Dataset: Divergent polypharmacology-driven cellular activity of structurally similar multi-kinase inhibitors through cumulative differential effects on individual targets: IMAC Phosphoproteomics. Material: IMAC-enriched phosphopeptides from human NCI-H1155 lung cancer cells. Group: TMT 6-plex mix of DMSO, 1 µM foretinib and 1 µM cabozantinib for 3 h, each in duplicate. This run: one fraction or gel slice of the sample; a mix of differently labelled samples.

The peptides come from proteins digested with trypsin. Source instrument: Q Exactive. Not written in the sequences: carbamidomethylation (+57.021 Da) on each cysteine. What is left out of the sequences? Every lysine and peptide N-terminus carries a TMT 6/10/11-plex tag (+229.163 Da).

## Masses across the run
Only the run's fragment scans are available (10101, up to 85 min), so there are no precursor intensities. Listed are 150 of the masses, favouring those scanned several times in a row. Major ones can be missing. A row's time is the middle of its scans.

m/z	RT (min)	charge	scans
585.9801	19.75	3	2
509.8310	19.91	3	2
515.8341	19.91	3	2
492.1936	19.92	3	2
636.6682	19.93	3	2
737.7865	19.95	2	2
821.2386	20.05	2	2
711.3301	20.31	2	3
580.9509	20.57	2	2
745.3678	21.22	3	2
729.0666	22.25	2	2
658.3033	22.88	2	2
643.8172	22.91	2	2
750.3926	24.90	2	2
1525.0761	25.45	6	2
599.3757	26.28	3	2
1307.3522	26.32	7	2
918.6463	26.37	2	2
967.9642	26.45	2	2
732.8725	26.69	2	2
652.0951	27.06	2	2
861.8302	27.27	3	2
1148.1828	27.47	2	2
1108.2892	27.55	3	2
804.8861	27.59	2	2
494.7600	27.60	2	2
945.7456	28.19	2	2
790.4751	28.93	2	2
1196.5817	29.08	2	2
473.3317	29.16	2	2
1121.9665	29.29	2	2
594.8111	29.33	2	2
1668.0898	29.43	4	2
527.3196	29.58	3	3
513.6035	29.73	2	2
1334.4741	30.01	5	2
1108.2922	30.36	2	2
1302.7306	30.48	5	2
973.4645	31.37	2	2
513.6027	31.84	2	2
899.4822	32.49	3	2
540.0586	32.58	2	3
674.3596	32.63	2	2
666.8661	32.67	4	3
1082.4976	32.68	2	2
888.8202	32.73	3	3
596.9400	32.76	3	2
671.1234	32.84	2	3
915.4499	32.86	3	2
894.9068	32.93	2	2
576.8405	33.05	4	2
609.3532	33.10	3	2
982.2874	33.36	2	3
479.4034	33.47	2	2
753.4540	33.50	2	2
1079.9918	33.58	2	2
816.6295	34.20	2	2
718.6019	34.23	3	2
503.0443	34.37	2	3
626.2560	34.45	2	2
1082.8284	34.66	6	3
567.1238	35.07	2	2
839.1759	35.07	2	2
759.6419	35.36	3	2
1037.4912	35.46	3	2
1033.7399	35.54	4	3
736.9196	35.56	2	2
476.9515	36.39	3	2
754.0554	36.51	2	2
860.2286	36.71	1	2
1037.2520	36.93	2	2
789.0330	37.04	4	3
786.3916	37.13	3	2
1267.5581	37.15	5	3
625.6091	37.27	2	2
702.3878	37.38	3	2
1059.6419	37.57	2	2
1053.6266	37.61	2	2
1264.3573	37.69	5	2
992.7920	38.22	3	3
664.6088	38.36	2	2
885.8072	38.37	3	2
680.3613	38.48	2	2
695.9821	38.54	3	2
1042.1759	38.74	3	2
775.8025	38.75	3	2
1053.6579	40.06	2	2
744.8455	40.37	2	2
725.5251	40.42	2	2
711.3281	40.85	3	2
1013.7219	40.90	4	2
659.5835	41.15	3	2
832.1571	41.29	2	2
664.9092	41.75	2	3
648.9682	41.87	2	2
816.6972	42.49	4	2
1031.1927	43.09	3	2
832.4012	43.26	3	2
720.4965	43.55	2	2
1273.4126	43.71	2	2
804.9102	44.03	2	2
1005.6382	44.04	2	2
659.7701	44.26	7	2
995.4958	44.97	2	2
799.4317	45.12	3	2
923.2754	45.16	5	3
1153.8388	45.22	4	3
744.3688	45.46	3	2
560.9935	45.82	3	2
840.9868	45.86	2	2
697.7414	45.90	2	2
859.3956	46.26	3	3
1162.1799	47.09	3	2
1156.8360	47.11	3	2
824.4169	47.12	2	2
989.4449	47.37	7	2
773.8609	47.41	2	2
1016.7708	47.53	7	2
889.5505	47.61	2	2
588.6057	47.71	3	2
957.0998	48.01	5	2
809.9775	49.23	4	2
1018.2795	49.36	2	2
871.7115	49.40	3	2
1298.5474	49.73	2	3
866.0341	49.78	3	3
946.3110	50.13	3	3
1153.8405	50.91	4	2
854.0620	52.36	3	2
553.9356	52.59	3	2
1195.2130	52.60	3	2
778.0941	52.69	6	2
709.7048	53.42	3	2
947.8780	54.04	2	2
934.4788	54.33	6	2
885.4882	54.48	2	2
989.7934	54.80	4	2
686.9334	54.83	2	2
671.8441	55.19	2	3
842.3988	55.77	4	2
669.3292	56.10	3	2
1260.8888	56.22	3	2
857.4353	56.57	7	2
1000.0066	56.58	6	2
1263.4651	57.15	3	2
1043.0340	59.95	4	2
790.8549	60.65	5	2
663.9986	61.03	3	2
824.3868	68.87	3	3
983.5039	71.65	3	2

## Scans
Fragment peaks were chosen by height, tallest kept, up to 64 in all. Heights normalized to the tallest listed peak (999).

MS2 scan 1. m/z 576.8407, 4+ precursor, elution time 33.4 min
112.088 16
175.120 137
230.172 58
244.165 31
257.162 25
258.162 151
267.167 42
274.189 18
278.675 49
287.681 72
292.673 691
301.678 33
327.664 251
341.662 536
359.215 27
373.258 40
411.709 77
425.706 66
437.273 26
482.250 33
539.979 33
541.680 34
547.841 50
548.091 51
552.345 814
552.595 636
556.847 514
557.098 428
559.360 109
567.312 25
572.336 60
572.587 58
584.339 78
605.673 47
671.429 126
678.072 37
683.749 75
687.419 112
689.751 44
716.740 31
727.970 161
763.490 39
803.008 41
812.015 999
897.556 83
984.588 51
Proposed peptide: ERS(ph)PALKSPLQSVVVR, probability 99%
Fragment matches: 112.088 [immonium R-NH3], 175.120 [y1+], 230.172 [intact tag], 257.162 [y2-NH3+], 258.162 [b2++], 274.189 [y2+], 292.673 [b3-H3PO4++], 341.662 [b3++], 359.215 [b1+], 373.258 [y3+], 425.706 [b5++], 482.250 [b6++], 539.979 [b10+++], 541.680 [y13+++], 552.345 [prec-H3PO4++++], 552.595 [prec-H3PO4++++ iso1], 559.360 [y5+], 572.336 [prec-H2O++++], 572.587 [prec-NH3++++], 584.339 [b3-H3PO4+], 671.429 [y10++], 687.419 [y6+], 727.970 [y11++], 763.490 [y12++], 803.008 [y13-H2O++], 812.015 [y13++], 897.556 [y8+], 984.588 [y9+]

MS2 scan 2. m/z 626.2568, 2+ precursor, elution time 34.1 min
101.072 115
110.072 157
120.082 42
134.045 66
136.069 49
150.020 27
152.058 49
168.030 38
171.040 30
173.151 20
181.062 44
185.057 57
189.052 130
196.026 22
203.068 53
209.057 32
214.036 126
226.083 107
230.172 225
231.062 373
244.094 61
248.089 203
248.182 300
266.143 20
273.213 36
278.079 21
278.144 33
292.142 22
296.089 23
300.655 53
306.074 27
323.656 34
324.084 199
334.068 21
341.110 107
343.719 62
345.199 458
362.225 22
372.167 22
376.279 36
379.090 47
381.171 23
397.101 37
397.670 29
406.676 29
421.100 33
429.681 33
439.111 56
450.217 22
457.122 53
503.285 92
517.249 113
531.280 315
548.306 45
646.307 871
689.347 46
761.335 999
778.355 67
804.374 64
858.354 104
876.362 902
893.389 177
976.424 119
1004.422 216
Proposed peptide: DWDDDQND, probability 99%
Fragment matches: 101.072 [immonium Q], 134.045 [y1+], 230.172 [intact tag], 231.062 [y2-NH3+], 244.094 [internal-DQ], 248.089 [y2+], 345.199 [b1+], 503.285 [a2+], 531.280 [b2+], 646.307 [b3+], 761.335 [b4+], 858.354 [b5-H2O+], 876.362 [b5+], 976.424 [a6+], 1004.422 [b6+]

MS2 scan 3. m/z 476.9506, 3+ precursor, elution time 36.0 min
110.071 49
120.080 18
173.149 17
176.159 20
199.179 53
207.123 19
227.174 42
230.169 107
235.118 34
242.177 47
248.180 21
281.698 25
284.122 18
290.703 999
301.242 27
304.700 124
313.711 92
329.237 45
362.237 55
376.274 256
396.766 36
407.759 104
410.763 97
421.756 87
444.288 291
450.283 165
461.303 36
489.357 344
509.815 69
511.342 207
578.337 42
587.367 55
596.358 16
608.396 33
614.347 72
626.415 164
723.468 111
Proposed peptide: VLS(ph)PPHIK, probability 99%
Fragment matches: 110.071 [immonium H], 207.123 [internal-PH-CO], 230.169 [intact tag], 235.118 [internal-PH], 301.242 [a1+], 313.711 [y3++], 329.237 [b1+], 362.237 [y4++], 376.274 [y1+], 410.763 [y5++], 421.756 [b6-H3PO4++], 444.288 [prec-H3PO4+++], 489.357 [y2+], 511.342 [b3-H3PO4+], 608.396 [b4-H3PO4+], 626.415 [y3+], 723.468 [y4+]

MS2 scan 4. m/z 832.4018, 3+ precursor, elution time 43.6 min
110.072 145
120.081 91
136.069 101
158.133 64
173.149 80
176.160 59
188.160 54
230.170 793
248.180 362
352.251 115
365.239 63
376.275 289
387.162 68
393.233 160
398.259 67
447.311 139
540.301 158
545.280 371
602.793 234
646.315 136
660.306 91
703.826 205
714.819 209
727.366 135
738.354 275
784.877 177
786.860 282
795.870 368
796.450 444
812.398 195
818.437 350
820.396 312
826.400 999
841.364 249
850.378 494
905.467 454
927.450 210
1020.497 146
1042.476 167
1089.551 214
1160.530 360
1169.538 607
Proposed peptide: YFLHDDRDDGVDYWAK with a sodium ion in place of a proton (+21.982 Da) (unlocalised), probability 90%
Fragment matches: 110.072 [immonium H], 120.081 [immonium F], 230.170 [intact tag], 365.239 [a1+], 376.275 [y1+], 387.162 [internal-DDR], 393.233 [b1+], 447.311 [y2+], 540.301 [b2+], 545.280 [y7++], 602.793 [y8++], 646.315 [b8++], 660.306 [y9++], 703.826 [b9++], 738.354 [y10++], 786.860 [y11-H2O++], 795.870 [y11++], 796.450 [y4+], 826.400 [prec-H2O+++], 850.378 [b12++], 905.467 [b5+], 1020.497 [b6+], 1089.551 [y7+]

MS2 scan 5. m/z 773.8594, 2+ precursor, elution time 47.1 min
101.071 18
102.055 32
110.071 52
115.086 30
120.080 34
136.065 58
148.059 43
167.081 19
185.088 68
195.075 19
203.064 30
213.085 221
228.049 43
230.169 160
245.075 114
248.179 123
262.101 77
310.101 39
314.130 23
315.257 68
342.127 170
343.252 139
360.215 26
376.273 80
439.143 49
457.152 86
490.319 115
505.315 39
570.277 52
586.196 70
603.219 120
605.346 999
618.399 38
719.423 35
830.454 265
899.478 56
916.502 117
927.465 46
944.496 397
Proposed peptide: IFDPQNPDENE, probability 99%
Fragment matches: 101.071 [immonium Q], 102.055 [immonium E], 120.080 [immonium F], 148.059 [y1+], 213.085 [internal-DP], 230.169 [intact tag], 245.075 [y2-NH3+], 262.101 [y2+], 315.257 [a1+], 342.127 [internal-PDE], 343.252 [b1+], 490.319 [b2+], 586.196 [y5-NH3+], 603.219 [y5+], 605.346 [b3+], 830.454 [b5+], 916.502 [a6+], 927.465 [b6-NH3+], 944.496 [b6+]

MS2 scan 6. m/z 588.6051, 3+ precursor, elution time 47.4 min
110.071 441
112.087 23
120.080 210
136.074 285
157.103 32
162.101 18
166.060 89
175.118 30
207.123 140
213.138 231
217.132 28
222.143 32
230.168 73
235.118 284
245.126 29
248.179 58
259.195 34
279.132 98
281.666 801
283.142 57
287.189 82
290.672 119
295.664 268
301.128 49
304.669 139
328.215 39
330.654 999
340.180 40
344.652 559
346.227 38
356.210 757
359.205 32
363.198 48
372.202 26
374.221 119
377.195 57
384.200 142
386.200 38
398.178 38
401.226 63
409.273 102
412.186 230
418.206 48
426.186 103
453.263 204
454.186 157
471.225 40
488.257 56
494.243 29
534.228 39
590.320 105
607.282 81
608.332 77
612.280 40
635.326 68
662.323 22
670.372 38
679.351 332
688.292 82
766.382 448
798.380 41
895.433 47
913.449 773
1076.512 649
Proposed peptide: GS(ph)PHYFSPFRPY, probability 99%
Fragment matches: 110.071 [immonium H], 112.087 [immonium R-NH3], 120.080 [immonium F], 136.074 [immonium Y], 207.123 [internal-PH-CO], 217.132 [internal-PF-CO], 230.168 [intact tag], 235.118 [internal-PH], 245.126 [internal-PF], 259.195 [a1+], 279.132 [y2+], 283.142 [y4-NH3++], 287.189 [b1+], 295.664 [b4-H3PO4++], 301.128 [internal-HY], 340.180 [y5++], 344.652 [b4++], 356.210 [b2-H3PO4+], 377.195 [b5-H3PO4++], 398.178 [internal-PHY], 401.226 [internal-PFR], 418.206 [y3-NH3+], 426.186 [b5++], 453.263 [b3-H3PO4+], 454.186 [b2+], 488.257 [internal-SPFR], 494.243 [b7-H3PO4++], 534.228 [b7-H2O++], 590.320 [b4-H3PO4+], 607.282 [y9++], 662.323 [y5-NH3+], 679.351 [y5+], 688.292 [b4+], 766.382 [y6+], 895.433 [y7-H2O+], 913.449 [y7+], 1076.512 [y8+]

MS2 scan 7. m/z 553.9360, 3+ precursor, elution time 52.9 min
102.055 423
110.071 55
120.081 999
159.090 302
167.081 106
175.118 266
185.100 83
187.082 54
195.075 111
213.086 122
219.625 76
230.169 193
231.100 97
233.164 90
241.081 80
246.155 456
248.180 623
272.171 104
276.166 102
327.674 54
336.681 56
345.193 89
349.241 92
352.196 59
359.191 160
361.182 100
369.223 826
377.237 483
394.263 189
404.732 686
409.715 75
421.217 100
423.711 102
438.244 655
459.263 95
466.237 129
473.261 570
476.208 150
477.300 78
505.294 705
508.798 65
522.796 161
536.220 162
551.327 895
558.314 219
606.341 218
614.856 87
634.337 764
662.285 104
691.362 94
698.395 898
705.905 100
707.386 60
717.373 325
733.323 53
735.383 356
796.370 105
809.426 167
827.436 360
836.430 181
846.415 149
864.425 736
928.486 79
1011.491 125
Proposed peptide: FQETEFLS(ph)PPR, probability 99%
Fragment matches: 102.055 [immonium E], 120.081 [immonium F], 175.118 [y1+], 219.625 [y4-H3PO4++], 230.169 [intact tag], 272.171 [y2+], 276.166 [y5-H3PO4++], 349.241 [a1+], 352.196 [y3-NH3+], 369.223 [y3+], 377.237 [b1+], 438.244 [y4-H3PO4+], 477.300 [a2+], 505.294 [b2+], 536.220 [y4+], 551.327 [y5-H3PO4+], 606.341 [a3+], 634.337 [b3+], 698.395 [y6-H3PO4+], 707.386 [a4+], 717.373 [b4-H2O+], 735.383 [b4+], 796.370 [y6+], 827.436 [y7-H3PO4+], 836.430 [a5+], 846.415 [b5-H2O+], 864.425 [b5+], 928.486 [y8-H3PO4+], 1011.491 [b6+]

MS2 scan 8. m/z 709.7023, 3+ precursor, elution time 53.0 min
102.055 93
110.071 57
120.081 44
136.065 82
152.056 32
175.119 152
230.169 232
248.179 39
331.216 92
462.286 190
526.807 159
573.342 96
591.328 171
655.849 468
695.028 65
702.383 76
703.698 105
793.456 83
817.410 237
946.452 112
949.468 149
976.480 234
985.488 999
Proposed peptide: TLEEDEEELFKMR, probability 99%
Fragment matches: 102.055 [immonium E], 120.081 [immonium F], 175.119 [y1+], 230.169 [intact tag], 331.216 [b1+], 462.286 [y5++], 526.807 [y6++], 573.342 [b3+], 591.328 [y7++], 655.849 [y8++], 702.383 [b4+], 703.698 [prec-H2O+++], 793.456 [y4-NH3+], 817.410 [b5+], 946.452 [b6+]

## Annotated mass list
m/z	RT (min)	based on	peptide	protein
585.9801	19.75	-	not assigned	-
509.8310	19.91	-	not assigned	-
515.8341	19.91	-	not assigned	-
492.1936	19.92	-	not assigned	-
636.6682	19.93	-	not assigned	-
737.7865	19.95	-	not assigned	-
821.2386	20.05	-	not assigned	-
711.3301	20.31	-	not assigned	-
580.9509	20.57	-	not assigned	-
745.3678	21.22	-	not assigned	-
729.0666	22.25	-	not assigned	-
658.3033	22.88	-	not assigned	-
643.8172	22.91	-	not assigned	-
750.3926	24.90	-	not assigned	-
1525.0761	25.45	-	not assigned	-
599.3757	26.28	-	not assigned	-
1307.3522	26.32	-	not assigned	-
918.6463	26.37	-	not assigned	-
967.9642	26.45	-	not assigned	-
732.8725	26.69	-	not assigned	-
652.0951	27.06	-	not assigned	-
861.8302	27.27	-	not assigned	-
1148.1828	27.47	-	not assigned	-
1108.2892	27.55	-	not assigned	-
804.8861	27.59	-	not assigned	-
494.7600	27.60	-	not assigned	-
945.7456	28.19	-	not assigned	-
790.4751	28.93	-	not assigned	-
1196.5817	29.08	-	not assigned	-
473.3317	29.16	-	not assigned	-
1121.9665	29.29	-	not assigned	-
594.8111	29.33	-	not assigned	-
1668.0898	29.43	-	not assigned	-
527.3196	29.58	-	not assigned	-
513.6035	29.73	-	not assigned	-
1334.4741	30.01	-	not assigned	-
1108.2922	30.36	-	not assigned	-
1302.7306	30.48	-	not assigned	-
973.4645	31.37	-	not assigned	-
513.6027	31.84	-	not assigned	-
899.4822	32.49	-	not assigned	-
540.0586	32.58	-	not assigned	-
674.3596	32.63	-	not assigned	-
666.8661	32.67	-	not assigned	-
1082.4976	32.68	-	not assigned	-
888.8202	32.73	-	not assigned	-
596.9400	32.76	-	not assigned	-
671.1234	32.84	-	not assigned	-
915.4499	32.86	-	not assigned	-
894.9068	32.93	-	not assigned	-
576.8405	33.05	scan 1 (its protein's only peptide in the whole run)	ERS(ph)PALKSPLQSVVVR	THRAP3 (rests on one peptide)
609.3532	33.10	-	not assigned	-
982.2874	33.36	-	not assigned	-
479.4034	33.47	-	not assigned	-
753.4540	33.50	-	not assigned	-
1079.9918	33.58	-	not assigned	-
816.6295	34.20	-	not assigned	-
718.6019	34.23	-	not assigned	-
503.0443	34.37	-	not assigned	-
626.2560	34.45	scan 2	DWDDDQND	CCT8
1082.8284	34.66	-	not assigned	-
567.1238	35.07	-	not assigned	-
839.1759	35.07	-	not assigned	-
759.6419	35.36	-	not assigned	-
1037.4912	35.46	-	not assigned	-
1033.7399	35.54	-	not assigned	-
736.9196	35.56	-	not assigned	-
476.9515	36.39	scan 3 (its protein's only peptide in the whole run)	VLS(ph)PPHIK	UBAP1 (rests on one peptide)
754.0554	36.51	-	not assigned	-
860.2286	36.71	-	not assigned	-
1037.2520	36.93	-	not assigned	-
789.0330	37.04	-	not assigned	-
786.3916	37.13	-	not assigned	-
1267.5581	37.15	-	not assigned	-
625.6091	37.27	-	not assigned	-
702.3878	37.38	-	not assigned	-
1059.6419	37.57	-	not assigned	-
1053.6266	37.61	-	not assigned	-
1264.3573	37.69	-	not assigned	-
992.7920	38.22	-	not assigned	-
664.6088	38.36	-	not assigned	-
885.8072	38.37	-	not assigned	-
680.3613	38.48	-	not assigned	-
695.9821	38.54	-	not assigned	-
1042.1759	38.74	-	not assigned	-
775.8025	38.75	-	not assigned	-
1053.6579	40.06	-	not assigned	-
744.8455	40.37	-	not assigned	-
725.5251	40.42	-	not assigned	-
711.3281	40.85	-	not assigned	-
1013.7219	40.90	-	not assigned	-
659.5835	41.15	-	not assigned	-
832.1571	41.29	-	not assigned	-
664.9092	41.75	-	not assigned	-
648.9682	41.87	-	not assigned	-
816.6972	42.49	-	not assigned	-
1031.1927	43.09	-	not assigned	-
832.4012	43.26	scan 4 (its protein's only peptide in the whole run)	YFLHDDRDDGVDYWAK, carrying a sodium ion in place of a proton (+21.982 Da) at an undetermined site	BCLAF1 (rests on one peptide)
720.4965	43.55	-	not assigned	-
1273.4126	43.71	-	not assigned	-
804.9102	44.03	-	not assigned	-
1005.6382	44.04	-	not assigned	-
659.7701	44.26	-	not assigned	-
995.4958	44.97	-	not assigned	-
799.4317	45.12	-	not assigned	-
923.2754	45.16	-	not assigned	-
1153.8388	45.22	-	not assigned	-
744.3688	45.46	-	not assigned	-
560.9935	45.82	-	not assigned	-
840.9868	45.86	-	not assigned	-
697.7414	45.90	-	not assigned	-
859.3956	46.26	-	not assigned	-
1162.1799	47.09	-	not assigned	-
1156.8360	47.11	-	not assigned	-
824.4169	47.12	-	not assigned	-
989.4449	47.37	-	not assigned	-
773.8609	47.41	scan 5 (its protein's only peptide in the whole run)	IFDPQNPDENE	CRKL (rests on one peptide)
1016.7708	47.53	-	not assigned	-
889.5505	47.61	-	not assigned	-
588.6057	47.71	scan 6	GS(ph)PHYFSPFRPY	SRSF9
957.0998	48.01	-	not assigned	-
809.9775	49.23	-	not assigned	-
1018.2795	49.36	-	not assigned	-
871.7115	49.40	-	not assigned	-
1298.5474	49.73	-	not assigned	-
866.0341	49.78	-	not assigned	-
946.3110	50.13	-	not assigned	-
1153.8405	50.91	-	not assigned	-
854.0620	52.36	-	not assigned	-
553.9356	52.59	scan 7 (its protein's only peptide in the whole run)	FQETEFLS(ph)PPR	TMPO (rests on one peptide)
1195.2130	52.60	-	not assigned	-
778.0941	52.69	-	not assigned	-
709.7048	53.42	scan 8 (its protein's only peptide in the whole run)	TLEEDEEELFKMR	RANBP1 (rests on one peptide)
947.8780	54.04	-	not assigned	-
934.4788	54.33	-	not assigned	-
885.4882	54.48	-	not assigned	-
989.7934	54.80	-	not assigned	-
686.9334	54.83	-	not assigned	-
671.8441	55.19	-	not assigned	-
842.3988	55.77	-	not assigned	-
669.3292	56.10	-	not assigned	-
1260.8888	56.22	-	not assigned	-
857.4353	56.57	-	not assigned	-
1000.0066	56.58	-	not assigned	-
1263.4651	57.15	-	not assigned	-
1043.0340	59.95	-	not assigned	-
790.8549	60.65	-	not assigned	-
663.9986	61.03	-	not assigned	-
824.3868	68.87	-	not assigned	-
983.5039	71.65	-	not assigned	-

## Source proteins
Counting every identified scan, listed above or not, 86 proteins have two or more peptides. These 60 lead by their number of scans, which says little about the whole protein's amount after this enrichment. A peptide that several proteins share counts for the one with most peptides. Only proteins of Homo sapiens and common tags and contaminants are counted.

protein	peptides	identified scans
Stathmin (STMN1, P16949)	2	7
Cofilin-1 (CFL1, P23528)	5	6
Eukaryotic translation initiation factor 3 subunit A (EIF3A, Q14152)	3	6
Protein disulfide-isomerase A4 (PDIA4, P13667)	2	6
Splicing factor 3B subunit 1 (SF3B1, O75533)	4	5
Endoplasmic reticulum chaperone BiP (HSPA5, P11021)	4	5
Histone H4 (H4C1, P62805)	3	5
Glyceraldehyde-3-phosphate dehydrogenase (GAPDH, P04406)	3	5
Nuclear ubiquitous casein and cyclin-dependent kinase substrate 1 (NUCKS1, Q9H1E3)	3	5
Tubulin alpha-1A chain (TUBA1A, Q71U36) (or a close relative)	2	5
Heat shock cognate 71 kDa protein (HSPA8, P11142)	4	4
Moesin (MSN, P26038)	4	4
Myosin-9 (MYH9, P35579)	4	4
Microtubule-associated protein 1B (MAP1B, P46821)	3	4
ATP-dependent RNA helicase DDX3X (DDX3X, O00571)	3	4
TP53-binding protein 1 (TP53BP1, Q12888)	2	4
Serine/arginine-rich splicing factor 9 (SRSF9, Q13242)	2	4
Transcription factor 20 (TCF20, Q9UGU0)	3	3
Afadin (AFDN, P55196)	3	3
Neuroblast differentiation-associated protein AHNAK (AHNAK, Q09666)	3	3
Histone H2B type 1-D (H2BC5, P58876) (or a close relative)	3	3
Serine/arginine repetitive matrix protein 1 (SRRM1, Q8IYB3)	3	3
Spectrin beta chain, non-erythrocytic 1 (SPTBN1, Q01082)	3	3
Aspartate--tRNA ligase, cytoplasmic (DARS1, P14868)	3	3
A-kinase anchor protein 11 (AKAP11, Q9UKA4)	3	3
Transitional endoplasmic reticulum ATPase (VCP, P55072)	3	3
Small ribosomal subunit protein uS4 (RPS9, P46781)	3	3
Elongation factor 2 (EEF2, P13639)	3	3
Eukaryotic translation initiation factor 4 gamma 1 (EIF4G1, Q04637)	3	3
Calmodulin-1 (CALM1, P0DP23)	2	3
Protein ELYS (AHCTF1, Q8WYP5)	2	3
Triosephosphate isomerase (TPI1, P60174)	2	3
Eukaryotic translation initiation factor 4B (EIF4B, P23588)	2	3
Tropomyosin alpha-4 chain (TPM4, P67936)	2	3
T-complex protein 1 subunit theta (CCT8, P50990)	2	3
Actin, cytoplasmic 2 (ACTG1, P63261) (or a close relative)	2	2
Cytospin-A (SPECC1L, Q69YQ0)	2	2
RNA-binding protein FXR1 (FXR1, P51114)	2	2
Kinesin-like protein KIF18B (KIF18B, Q86Y91)	2	2
Lamin-B1 (LMNB1, P20700)	2	2
Phosphoglycerate kinase 1 (PGK1, P00558)	2	2
Profilin-1 (PFN1, P07737)	2	2
Large ribosomal subunit protein uL1 (RPL10A, P62906)	2	2
Claspin (CLSPN, Q9HAW4)	2	2
Non-histone chromosomal protein HMG-17 (HMGN2, P05204)	2	2
Nipped-B-like protein (NIPBL, Q6KC79)	2	2
Protein disulfide-isomerase (P4HB, P07237)	2	2
Elongation factor 1-alpha 1 (EEF1A1, P68104) (or a close relative)	2	2
Fructose-bisphosphate aldolase A (ALDOA, P04075)	2	2
Endoplasmin (HSP90B1, P14625)	2	2
Heat shock protein HSP 90-beta (HSP90AB1, P08238) (or a close relative)	2	2
Poly [ADP-ribose] polymerase 1 (PARP1, P09874)	2	2
Programmed cell death 6-interacting protein (PDCD6IP, Q8WUM4)	2	2
Heterogeneous nuclear ribonucleoprotein K (HNRNPK, P61978)	2	2
Heterogeneous nuclear ribonucleoprotein L (HNRNPL, P14866)	2	2
Myosin-10 (MYH10, P35580)	2	2
Splicing factor 3A subunit 1 (SF3A1, Q15459)	2	2
Signal recognition particle subunit SRP72 (SRP72, O76094)	2	2
Vimentin (VIM, P08670)	2	2
X-ray repair cross-complementing protein 5 (XRCC5, P13010)	2	2